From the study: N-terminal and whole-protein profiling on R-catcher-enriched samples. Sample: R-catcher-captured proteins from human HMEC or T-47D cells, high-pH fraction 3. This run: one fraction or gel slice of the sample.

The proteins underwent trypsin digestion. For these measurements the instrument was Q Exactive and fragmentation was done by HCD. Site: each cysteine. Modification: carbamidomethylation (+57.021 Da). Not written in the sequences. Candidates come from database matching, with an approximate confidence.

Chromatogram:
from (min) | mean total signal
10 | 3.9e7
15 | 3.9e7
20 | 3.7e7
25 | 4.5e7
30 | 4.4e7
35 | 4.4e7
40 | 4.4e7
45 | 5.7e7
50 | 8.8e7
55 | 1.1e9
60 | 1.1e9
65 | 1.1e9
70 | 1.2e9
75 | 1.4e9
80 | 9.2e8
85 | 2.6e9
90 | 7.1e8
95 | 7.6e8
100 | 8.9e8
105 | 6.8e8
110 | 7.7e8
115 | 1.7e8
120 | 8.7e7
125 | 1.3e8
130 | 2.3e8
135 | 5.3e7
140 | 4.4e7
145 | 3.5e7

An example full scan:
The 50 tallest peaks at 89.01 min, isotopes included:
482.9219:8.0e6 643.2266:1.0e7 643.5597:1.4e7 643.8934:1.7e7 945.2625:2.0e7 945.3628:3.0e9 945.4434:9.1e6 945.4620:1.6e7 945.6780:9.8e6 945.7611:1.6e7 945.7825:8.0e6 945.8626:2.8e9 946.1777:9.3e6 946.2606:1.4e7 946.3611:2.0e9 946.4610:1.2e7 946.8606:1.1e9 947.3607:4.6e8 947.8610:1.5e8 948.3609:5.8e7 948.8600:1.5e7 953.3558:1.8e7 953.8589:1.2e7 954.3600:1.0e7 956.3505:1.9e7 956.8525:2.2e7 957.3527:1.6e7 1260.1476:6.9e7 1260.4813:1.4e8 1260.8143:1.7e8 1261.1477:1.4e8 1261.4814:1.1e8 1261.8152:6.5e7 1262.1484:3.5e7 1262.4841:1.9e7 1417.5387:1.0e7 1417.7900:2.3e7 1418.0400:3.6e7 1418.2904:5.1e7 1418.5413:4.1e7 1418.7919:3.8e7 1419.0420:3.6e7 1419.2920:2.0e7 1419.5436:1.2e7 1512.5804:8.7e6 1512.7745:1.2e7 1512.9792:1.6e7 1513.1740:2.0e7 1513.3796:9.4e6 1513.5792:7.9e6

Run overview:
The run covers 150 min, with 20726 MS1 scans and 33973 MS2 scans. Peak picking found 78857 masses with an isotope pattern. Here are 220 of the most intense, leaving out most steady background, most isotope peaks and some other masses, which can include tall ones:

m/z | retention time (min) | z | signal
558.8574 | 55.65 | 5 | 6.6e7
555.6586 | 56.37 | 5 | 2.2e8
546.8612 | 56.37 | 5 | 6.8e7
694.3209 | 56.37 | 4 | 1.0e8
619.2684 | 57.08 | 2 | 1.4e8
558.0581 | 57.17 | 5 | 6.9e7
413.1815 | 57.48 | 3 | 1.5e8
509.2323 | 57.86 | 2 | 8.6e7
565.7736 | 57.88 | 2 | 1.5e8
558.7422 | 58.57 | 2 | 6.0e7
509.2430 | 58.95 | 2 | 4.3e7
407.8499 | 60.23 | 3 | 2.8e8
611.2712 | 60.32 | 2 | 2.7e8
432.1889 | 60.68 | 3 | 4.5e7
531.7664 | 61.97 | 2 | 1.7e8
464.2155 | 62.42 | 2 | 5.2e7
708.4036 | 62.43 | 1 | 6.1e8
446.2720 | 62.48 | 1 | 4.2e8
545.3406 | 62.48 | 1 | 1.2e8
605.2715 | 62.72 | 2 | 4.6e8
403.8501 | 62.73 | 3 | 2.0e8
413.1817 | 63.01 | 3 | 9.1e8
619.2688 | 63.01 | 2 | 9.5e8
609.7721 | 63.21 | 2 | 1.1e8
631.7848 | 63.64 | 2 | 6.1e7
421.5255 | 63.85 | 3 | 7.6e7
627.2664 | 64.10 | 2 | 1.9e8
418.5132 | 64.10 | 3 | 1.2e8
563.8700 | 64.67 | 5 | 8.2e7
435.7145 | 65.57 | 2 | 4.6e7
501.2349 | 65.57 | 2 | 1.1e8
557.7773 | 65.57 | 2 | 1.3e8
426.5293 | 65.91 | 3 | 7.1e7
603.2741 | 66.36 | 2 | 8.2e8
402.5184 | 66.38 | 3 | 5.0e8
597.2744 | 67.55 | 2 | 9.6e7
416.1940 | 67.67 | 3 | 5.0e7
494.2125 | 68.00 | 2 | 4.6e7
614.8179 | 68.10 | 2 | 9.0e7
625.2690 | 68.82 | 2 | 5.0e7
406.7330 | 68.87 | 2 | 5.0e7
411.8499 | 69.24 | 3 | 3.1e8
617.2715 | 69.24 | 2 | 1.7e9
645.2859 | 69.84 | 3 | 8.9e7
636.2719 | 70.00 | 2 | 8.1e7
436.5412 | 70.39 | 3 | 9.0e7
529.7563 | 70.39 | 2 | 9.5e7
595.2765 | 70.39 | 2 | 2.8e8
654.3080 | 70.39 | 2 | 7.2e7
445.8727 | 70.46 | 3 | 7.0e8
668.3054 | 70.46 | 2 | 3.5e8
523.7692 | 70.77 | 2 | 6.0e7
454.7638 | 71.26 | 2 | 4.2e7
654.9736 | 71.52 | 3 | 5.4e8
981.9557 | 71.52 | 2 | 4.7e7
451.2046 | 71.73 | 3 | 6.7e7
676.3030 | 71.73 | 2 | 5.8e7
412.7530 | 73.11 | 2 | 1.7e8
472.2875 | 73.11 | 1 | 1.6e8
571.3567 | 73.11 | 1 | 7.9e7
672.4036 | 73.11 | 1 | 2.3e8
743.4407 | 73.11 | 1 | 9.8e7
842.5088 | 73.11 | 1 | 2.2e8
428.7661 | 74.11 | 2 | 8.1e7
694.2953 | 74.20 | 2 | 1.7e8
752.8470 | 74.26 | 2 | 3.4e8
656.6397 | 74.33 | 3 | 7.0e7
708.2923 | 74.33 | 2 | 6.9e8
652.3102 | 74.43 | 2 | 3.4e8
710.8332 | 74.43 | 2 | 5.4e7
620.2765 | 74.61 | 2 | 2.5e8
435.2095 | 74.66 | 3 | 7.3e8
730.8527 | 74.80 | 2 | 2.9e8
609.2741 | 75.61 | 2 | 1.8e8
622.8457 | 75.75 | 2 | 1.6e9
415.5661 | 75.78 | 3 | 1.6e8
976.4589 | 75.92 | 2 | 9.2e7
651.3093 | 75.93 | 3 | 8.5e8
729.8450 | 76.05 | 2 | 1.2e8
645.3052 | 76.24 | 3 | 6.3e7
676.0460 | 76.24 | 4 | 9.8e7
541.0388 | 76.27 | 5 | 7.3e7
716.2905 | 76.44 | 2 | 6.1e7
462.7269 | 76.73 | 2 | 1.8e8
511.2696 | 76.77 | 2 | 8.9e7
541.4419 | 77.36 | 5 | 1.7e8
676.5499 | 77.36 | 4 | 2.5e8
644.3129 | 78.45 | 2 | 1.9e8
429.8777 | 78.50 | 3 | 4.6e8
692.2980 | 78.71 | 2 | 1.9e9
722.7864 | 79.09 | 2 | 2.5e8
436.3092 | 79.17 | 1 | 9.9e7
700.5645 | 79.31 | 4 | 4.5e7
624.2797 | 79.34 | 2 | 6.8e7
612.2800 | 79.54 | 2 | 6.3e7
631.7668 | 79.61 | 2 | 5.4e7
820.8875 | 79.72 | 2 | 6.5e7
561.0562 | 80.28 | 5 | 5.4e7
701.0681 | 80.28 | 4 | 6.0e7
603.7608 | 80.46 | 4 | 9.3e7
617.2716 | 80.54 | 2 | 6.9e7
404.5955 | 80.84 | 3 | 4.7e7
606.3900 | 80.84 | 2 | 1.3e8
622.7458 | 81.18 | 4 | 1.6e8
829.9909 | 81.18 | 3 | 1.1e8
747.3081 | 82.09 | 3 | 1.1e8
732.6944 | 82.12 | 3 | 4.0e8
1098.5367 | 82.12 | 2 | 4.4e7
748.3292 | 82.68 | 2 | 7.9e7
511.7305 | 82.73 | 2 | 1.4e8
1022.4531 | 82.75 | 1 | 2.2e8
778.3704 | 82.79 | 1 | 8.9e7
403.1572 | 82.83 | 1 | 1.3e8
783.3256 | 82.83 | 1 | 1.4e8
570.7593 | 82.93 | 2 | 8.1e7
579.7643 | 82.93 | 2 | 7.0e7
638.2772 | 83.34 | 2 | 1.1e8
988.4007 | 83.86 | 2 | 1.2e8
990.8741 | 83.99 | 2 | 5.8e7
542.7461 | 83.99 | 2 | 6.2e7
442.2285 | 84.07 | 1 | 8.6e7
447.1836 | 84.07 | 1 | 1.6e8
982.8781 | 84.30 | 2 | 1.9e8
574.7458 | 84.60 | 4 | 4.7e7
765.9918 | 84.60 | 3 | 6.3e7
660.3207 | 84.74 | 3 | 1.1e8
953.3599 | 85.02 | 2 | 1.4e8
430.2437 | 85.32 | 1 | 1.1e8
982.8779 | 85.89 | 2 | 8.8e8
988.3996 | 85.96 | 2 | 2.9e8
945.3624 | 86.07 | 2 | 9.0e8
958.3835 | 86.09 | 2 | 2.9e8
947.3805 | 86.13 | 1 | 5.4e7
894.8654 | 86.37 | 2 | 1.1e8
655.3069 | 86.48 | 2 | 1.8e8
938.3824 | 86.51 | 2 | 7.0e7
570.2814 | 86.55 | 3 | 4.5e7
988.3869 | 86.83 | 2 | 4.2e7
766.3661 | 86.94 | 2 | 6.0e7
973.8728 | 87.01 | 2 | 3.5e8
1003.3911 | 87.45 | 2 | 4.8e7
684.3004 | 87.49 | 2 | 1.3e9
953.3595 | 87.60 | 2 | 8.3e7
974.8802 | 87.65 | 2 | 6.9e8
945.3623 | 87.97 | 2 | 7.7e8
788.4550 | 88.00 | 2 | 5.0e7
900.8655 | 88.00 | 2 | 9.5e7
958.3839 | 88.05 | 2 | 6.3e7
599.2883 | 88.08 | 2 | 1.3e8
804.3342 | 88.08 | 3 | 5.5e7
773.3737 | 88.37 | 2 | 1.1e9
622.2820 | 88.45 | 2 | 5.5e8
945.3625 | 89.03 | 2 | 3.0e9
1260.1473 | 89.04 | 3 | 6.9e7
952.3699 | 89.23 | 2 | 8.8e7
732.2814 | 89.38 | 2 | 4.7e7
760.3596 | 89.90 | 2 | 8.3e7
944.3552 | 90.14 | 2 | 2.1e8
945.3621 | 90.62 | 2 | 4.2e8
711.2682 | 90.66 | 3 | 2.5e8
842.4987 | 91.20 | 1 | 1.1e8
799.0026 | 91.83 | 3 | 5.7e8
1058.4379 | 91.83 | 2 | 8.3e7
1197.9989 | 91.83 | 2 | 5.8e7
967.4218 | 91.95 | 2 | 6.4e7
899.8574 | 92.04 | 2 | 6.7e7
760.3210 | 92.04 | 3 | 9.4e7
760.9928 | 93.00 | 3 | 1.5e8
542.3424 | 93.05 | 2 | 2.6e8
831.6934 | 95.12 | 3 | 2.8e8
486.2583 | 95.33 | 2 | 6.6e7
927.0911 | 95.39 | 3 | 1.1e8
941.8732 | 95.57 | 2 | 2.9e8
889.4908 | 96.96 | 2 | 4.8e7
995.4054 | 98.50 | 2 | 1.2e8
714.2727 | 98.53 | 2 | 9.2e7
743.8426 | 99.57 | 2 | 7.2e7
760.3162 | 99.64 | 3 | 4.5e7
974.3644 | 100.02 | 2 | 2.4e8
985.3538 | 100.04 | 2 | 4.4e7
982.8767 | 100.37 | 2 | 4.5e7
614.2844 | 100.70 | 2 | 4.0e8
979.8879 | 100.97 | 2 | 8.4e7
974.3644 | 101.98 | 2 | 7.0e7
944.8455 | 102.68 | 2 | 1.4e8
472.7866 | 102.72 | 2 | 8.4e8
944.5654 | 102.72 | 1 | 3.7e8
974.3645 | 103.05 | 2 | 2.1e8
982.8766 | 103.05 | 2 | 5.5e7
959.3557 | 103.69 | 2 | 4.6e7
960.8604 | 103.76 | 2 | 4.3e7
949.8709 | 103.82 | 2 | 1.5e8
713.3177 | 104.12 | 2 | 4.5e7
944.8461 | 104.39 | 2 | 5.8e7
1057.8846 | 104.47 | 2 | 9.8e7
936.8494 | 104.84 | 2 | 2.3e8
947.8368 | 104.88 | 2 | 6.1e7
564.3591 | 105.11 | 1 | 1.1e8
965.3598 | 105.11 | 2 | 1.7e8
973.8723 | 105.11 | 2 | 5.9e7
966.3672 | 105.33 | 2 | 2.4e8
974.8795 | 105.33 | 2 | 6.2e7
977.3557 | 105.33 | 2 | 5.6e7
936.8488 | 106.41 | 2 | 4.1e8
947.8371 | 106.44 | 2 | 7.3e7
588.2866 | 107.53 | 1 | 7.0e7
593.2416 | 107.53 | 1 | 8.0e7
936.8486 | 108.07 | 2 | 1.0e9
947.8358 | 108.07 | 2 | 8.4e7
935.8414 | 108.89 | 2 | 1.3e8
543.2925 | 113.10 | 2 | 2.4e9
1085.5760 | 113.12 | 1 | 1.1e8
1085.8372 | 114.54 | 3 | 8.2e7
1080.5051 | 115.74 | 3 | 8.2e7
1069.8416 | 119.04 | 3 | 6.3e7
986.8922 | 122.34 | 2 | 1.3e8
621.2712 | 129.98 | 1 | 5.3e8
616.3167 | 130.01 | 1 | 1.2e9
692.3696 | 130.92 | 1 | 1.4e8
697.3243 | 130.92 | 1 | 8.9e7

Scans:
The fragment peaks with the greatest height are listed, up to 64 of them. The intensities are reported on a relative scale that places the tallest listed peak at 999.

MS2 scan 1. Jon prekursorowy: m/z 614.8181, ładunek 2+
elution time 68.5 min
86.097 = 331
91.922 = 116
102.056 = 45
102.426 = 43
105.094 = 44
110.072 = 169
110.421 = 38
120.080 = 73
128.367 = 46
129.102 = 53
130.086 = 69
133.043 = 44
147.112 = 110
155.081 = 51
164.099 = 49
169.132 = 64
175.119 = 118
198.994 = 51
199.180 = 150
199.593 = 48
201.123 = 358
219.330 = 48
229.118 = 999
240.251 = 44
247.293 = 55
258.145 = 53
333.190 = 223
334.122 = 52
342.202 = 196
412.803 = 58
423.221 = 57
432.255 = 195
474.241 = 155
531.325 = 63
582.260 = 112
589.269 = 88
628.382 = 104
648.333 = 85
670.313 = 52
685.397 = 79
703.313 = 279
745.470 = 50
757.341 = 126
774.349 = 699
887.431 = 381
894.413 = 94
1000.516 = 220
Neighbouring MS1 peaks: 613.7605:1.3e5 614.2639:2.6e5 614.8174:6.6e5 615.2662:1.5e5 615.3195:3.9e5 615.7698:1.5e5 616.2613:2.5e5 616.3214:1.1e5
Match: VEIIANDQGNR
Chance of being right: 65%
Other contenders: VEILANDQGNR (confidence 30%)
I/L variants: identical fragment masses.
Protein: Endoplasmic reticulum chaperone BiP (HSPA5, P11021) (or a close relative)
Interpreted peaks, assuming the first:
86.10 → L/I immonium
102.06 → E immonium
175.12 → y1
201.12 → a2
229.12 → b2
342.20 → b3
474.24 → y4
589.27 → y5
703.31 → y6
774.35 → y7
887.43 → y8
1000.52 → y9

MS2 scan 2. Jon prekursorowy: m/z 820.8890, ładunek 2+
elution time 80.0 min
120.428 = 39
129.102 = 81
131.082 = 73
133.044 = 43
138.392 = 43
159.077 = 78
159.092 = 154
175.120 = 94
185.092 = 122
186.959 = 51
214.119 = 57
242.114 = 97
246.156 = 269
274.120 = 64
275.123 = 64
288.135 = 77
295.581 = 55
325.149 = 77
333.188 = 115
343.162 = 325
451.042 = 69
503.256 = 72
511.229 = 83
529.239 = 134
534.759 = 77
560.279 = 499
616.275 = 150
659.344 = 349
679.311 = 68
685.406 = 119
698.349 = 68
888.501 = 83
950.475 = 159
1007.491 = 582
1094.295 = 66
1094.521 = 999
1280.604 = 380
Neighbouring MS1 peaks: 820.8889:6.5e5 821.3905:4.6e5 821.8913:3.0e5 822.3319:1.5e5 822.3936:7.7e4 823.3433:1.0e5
Match: SATTWSGQYVGGAEAR
Chance of being right: 99%
Other contenders: none found
Protein: Streptavidin (P22629, Streptomyces avidinii), a common contaminant
Interpreted peaks:
131.08 → a2
159.08 → b2
159.09 → W immonium
175.12 → y1
214.12 → internal-VGG
242.11 → b3-H2O
246.16 → y2
274.12 → internal-WS
288.14 → internal-TW
343.16 → b4-H2O
503.26 → y5
529.24 → b5-H2O
560.28 → y6
616.28 → b6-H2O
659.34 → y7
950.48 → y9
1007.49 → y10
1094.52 → y11
1280.60 → y12

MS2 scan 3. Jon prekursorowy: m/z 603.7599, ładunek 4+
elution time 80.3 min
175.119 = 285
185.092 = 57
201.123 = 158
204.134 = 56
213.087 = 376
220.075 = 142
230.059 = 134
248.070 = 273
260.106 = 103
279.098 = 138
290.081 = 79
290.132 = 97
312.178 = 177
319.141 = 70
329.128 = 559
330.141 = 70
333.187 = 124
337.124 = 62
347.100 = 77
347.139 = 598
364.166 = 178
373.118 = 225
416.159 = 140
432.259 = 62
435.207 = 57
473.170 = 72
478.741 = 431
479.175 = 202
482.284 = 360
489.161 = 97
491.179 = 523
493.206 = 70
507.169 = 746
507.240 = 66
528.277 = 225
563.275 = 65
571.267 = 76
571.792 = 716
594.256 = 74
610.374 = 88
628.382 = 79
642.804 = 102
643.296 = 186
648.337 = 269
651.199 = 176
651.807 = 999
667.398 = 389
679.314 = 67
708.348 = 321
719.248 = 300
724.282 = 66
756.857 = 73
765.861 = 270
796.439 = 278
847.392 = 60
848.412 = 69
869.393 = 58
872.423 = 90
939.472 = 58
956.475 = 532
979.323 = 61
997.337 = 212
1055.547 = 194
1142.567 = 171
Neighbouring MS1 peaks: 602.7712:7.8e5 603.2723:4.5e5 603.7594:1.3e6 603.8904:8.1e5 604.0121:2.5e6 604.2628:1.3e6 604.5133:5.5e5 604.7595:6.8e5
Match: CSVCPDYDLCSVCEGKGLHR
Chance of being right: 99%
Other contenders: none found
Protein: Sequestosome-1 (SQSTM1, Q13501)
Interpreted peaks:
175.12 → y1
185.09 → internal-PD-CO
213.09 → internal-PD
220.08 → a2
230.06 → b2-H2O
248.07 → b2
260.11 → internal-VC
279.10 → internal-DY
290.08 → internal-CE
312.18 → y2
319.14 → a3
329.13 → b3-H2O
347.10 → internal-CEG
347.14 → b3
373.12 → internal-CPD
478.74 → y8 2+
479.18 → a4
482.28 → y4
489.16 → b4-H2O
491.18 → internal-PDYD
507.17 → b4
528.28 → y9 2+
563.28 → y10-NH3 2+
571.79 → y10 2+
610.37 → y5
642.80 → y11-H2O 2+
643.30 → y11-NH3 2+
651.81 → y11 2+
667.40 → y6
708.35 → y12 2+
719.25 → b6
756.86 → y13-H2O 2+
765.86 → y13 2+
796.44 → y7
847.39 → y14 2+
956.48 → y8
979.32 → b8-H2O
997.34 → b8
1055.55 → y9
1142.57 → y10

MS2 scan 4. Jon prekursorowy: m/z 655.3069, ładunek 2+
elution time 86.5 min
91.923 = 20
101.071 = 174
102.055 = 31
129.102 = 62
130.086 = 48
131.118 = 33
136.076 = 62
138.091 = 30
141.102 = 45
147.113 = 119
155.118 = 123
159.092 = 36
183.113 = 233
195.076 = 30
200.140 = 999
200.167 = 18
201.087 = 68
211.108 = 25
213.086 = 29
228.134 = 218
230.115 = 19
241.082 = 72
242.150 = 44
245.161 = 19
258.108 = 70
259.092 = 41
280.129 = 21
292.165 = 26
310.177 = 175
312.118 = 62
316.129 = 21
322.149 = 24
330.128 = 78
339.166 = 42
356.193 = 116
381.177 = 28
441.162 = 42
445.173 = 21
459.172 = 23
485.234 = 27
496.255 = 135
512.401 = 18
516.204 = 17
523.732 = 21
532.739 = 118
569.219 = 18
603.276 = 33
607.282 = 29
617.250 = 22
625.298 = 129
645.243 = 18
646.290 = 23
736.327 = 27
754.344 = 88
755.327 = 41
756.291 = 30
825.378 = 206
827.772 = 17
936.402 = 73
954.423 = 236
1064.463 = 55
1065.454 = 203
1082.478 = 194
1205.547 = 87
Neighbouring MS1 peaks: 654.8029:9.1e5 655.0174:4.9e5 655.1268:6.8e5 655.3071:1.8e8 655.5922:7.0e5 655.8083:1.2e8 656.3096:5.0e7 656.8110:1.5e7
Match: NLQEAEEWYK
Chance of being right: 99%
Other contenders: none found
Protein: Vimentin (VIM, P08670) (or a close relative)
Interpreted peaks:
101.07 → Q immonium
102.06 → E immonium
129.10 → y1-H2O
130.09 → y1-NH3
136.08 → Y immonium
147.11 → y1
159.09 → W immonium
200.14 → a2
201.09 → internal-EA
211.11 → b2-NH3
228.13 → b2
230.12 → internal-QE-CO
241.08 → internal-EE-H2O
242.15 → internal-LQ
258.11 → internal-QE
259.09 → internal-EE
292.17 → y2-H2O
310.18 → y2
312.12 → internal-EAE-H2O
316.13 → internal-EW
330.13 → internal-EAE
339.17 → b3-NH3
356.19 → b3
445.17 → internal-EEW
459.17 → internal-EAEE
485.23 → b4
496.26 → y3
532.74 → y8-H2O 2+
607.28 → y4-H2O
625.30 → y4
736.33 → y5-H2O
754.34 → y5
825.38 → y6
936.40 → y7-H2O
954.42 → y7
1064.46 → y8-H2O
1065.45 → y8-NH3
1082.48 → y8

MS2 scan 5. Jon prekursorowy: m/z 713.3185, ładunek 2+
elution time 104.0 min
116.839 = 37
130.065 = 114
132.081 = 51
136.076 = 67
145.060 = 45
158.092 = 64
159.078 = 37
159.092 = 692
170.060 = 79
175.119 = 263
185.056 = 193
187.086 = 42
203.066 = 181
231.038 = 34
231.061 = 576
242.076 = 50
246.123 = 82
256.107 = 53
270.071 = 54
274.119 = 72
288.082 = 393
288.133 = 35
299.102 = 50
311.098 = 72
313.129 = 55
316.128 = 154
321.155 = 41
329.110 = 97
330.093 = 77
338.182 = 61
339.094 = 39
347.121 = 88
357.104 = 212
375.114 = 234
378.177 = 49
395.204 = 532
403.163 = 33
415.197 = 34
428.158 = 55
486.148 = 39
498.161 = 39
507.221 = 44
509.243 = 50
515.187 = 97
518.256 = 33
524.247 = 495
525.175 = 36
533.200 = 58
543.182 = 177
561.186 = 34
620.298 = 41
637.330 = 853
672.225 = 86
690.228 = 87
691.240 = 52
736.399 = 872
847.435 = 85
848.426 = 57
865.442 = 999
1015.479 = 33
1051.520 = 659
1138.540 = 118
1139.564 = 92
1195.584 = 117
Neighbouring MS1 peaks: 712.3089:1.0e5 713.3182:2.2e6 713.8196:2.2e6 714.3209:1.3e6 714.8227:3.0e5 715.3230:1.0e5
Match: DDGSWEVIEGYR
Chance of being right: 99%
Other contenders: none found
Protein: Glutamate dehydrogenase 1, mitochondrial (GLUD1, P00367) (or a close relative)
Interpreted peaks:
136.08 → Y immonium
145.06 → internal-GS
158.09 → y1-NH3
159.09 → W immonium
175.12 → y1
203.07 → a2
231.06 → b2
246.12 → internal-SW-CO
256.11 → internal-SW-H2O
270.07 → b3-H2O
274.12 → internal-SW
288.08 → b3
288.13 → internal-WE-CO
316.13 → internal-WE
321.16 → y2-NH3
338.18 → y2
347.12 → a4
357.10 → b4-H2O
375.11 → b4
378.18 → y3-NH3
395.20 → y3
403.16 → internal-SWE
415.20 → internal-WEV
507.22 → y4-NH3
524.25 → y4
543.18 → b5-H2O
620.30 → y5-NH3
637.33 → y5
672.23 → b6-H2O
736.40 → y6
847.44 → y7-H2O
865.44 → y7
1051.52 → y8
1195.58 → y10

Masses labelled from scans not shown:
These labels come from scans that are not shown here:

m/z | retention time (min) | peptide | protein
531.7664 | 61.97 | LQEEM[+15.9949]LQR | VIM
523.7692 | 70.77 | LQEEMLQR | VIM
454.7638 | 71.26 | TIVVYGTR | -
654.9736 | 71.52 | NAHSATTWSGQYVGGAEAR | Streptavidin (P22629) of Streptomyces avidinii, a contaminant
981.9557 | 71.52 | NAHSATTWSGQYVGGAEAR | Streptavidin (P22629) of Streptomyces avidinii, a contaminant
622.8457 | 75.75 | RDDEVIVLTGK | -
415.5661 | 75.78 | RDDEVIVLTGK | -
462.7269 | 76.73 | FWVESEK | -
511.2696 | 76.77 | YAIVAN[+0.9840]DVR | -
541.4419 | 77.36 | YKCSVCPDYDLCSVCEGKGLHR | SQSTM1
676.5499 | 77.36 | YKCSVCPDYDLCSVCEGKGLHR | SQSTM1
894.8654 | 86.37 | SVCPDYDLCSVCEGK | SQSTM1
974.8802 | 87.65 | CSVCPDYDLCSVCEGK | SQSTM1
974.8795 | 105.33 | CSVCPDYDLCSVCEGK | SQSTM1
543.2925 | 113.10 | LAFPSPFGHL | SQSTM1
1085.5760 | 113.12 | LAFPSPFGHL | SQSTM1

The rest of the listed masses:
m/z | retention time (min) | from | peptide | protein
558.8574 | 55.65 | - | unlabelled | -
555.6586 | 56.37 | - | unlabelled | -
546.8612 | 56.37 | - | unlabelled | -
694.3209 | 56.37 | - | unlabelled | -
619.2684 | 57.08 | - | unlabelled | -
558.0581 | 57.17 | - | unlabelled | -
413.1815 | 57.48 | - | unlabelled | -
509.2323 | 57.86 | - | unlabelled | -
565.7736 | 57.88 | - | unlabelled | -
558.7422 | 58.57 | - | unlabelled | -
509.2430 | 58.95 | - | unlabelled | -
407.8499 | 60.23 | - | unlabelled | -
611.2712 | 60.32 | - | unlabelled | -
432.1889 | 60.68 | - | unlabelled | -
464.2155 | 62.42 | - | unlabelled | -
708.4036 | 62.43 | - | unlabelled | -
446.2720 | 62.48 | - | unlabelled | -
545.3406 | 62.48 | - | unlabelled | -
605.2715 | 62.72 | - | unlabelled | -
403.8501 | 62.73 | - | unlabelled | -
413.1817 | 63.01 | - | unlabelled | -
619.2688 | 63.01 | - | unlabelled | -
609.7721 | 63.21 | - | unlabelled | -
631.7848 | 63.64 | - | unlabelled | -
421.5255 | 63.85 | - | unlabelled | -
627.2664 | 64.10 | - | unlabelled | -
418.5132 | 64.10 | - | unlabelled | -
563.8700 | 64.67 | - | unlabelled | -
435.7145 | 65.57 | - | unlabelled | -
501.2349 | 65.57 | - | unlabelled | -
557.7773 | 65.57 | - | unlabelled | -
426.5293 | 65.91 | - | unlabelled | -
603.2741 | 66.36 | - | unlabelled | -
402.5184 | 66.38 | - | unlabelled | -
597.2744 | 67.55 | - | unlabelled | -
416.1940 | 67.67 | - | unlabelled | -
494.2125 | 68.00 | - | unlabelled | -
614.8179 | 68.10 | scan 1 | VEIIANDQGNR (I or L uncertain) | HSPA5 (or a close relative)
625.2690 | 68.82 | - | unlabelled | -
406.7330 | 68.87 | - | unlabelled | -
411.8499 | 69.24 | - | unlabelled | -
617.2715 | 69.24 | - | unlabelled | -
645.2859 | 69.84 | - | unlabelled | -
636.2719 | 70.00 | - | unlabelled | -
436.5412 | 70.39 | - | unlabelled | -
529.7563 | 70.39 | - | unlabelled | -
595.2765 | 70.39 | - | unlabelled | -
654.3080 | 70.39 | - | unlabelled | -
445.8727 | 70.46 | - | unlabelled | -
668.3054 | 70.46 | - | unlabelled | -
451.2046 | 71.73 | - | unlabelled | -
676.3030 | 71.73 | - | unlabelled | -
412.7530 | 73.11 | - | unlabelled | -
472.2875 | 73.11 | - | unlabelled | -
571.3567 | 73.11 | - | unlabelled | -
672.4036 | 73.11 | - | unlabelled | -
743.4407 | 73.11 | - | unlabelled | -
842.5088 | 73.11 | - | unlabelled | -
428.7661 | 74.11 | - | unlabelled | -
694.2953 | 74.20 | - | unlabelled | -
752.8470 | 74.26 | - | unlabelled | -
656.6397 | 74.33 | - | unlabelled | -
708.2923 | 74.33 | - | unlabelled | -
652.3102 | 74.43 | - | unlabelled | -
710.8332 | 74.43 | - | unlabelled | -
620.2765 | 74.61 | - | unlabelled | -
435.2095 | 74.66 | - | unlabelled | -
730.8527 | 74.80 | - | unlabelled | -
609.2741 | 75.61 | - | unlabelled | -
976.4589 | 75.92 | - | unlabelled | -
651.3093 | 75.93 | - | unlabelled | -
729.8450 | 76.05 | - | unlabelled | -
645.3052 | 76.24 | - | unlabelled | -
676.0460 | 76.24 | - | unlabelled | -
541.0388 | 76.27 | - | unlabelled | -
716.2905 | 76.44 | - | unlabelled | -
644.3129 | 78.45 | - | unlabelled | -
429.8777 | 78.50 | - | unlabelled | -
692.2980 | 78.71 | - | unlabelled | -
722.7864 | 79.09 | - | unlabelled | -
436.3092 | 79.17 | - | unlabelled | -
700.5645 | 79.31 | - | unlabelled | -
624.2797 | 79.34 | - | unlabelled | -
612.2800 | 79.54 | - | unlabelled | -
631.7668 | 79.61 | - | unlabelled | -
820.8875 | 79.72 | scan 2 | SATTWSGQYVGGAEAR | Streptavidin (P22629) of Streptomyces avidinii, a contaminant
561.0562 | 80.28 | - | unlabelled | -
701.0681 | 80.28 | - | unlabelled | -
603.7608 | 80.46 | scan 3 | CSVCPDYDLCSVCEGKGLHR | SQSTM1
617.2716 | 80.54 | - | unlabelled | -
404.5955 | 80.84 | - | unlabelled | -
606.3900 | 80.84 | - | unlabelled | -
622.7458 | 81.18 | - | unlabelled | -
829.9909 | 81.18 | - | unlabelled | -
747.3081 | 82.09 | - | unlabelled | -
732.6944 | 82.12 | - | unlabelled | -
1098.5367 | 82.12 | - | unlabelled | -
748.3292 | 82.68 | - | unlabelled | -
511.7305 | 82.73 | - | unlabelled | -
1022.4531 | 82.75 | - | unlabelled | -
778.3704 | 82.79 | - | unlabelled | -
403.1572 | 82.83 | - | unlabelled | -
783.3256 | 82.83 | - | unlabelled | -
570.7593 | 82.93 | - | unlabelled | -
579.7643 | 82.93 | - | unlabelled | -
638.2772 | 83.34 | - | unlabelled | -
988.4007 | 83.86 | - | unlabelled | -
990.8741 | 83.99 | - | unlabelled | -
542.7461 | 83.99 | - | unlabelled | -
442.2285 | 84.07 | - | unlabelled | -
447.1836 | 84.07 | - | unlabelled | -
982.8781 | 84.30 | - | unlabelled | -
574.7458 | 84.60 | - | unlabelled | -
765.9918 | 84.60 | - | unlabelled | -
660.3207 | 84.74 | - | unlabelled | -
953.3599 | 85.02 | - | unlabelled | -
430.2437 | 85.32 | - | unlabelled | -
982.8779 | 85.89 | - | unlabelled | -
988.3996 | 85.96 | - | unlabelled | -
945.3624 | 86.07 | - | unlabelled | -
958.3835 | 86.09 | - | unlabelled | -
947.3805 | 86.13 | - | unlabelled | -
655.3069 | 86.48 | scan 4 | NLQEAEEWYK | VIM (or a close relative)
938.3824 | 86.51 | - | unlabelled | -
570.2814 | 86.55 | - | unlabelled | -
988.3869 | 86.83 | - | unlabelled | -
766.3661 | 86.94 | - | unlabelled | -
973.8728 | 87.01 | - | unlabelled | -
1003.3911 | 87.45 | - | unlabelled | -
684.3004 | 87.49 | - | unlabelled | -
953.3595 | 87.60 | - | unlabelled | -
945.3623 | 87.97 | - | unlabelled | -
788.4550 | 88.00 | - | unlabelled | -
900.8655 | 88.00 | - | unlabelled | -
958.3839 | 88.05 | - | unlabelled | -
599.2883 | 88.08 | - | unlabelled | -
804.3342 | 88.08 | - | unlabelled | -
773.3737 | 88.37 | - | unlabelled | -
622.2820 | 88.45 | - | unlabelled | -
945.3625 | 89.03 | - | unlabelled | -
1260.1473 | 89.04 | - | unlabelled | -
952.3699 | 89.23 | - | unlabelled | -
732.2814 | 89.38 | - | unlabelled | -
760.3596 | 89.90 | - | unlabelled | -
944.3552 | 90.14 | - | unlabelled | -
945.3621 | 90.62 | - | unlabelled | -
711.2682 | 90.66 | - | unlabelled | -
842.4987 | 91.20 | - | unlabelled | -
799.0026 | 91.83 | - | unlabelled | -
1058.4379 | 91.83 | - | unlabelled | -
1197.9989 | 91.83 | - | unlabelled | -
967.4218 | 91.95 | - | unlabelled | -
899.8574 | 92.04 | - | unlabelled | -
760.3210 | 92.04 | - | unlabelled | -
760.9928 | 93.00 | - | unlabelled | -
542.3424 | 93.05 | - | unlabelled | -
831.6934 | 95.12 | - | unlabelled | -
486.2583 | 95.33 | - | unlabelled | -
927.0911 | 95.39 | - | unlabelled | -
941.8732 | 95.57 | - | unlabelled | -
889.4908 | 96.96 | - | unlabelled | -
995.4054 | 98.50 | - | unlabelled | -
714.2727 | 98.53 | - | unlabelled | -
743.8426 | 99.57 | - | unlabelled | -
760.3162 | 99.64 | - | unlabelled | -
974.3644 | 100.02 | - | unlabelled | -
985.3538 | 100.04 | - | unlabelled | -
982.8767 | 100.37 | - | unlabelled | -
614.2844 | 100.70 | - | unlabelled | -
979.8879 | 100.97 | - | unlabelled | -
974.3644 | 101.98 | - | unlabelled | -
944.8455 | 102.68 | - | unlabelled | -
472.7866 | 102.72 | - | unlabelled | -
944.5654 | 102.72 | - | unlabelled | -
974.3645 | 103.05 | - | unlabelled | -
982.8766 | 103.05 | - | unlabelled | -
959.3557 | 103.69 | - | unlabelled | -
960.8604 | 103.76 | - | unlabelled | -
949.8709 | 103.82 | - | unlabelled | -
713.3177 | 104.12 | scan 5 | DDGSWEVIEGYR | GLUD1 (or a close relative)
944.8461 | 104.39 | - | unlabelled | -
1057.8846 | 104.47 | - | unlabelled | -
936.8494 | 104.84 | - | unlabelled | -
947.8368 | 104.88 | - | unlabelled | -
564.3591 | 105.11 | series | probably a PEG-type polymer or detergent, one of a series 44.026 Da apart in neutral mass | -
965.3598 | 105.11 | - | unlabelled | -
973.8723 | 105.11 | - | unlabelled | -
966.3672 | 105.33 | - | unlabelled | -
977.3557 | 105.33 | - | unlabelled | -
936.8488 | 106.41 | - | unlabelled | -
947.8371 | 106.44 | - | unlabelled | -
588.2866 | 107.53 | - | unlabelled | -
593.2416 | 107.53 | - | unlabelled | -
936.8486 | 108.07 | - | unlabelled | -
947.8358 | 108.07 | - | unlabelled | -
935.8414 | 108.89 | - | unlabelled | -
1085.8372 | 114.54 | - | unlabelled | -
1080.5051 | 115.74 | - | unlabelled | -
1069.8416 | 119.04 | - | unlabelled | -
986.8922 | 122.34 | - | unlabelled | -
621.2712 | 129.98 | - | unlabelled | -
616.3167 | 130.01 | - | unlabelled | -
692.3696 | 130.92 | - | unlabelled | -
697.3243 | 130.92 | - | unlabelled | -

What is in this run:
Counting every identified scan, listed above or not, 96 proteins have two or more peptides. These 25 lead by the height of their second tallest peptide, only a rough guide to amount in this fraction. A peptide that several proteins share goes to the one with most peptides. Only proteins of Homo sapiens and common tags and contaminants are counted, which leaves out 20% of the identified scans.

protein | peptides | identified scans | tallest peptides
Sequestosome-1 (SQSTM1, Q13501) | 19 | 151 | 2.4e9 6.9e8 2.5e8
Vimentin (VIM, P08670) | 13 | 25 | 2.5e8 1.8e8 1.7e8
Streptavidin (P22629, Streptomyces avidinii), a common contaminant | 3 | 12 | 5.4e8 6.5e7 2.4e6
Glutamate dehydrogenase 1, mitochondrial (GLUD1, P00367) | 9 | 16 | 4.5e7 2.4e7 5.7e6
Keratin, type I cytoskeletal 9 (KRT9, P35527), a common contaminant | 5 | 6 | 5.8e7 2.3e7 4.4e6
Keratin, type II cytoskeletal 1 (KRT1, P04264), a common contaminant | 5 | 5 | 2.5e7 2.0e7 6.2e5
Endoplasmic reticulum chaperone BiP (HSPA5, P11021) | 9 | 12 | 9.0e7 1.7e7 1.6e7
Persulfide dioxygenase ETHE1, mitochondrial (ETHE1, O95571) | 4 | 6 | 2.0e7 1.7e7 5.4e6
Trypsin (P00761, Sus scrofa), a common contaminant | 3 | 12 | 2.2e9 1.4e7 4.4e6
Early endosome antigen 1 (EEA1, Q15075) | 4 | 4 | 1.6e7 9.7e6 5.1e6
Ferritin heavy chain (FTH1, P02794) | 2 | 3 | 1.0e7 6.5e6
Cathepsin B (CTSB, P07858) | 3 | 5 | 7.4e6 5.7e6 2.4e6
Histone H2A type 1-A (H2AC1, Q96QV6) (or a close relative) | 2 | 2 | 8.8e6 5.3e6
Propionyl-CoA carboxylase alpha chain, mitochondrial (PCCA, P05165) | 6 | 8 | 5.9e6 4.6e6 3.7e6
ATP synthase F(1) complex subunit alpha, mitochondrial (ATP5F1A, P25705) | 3 | 3 | 6.6e6 4.4e6 2.3e6
Non-POU domain-containing octamer-binding protein (NONO, Q15233) | 2 | 2 | 1.3e7 4.4e6
Keratin, type I cytoskeletal 10 (KRT10, P13645), a common contaminant | 5 | 5 | 4.5e6 4.3e6 3.6e6
Alpha-aminoadipic semialdehyde dehydrogenase (ALDH7A1, P49419) | 2 | 2 | 1.7e7 4.0e6
Polymerase delta-interacting protein 2 (POLDIP2, Q9Y2S7) | 3 | 3 | 3.7e6 3.7e6 3.1e5
Heat shock 70 kDa protein 1A (HSPA1A, P0DMV8) | 9 | 12 | 3.8e6 3.5e6 1.8e6
Histone H4 (H4C1, P62805) | 3 | 3 | 7.3e6 3.0e6 1.1e6
Prelamin-A/C (LMNA, P02545) | 3 | 3 | 4.1e6 3.0e6 2.5e6
Serine/threonine-protein phosphatase PGAM5, mitochondrial (PGAM5, Q96HS1) | 2 | 3 | 3.4e6 2.9e6
Filamin-B (FLNB, O75369) | 4 | 4 | 3.0e6 2.7e6 1.4e6
Keratin, type II cytoskeletal 2 epidermal (KRT2, P35908), a common contaminant | 3 | 3 | 7.4e6 2.6e6 5.1e5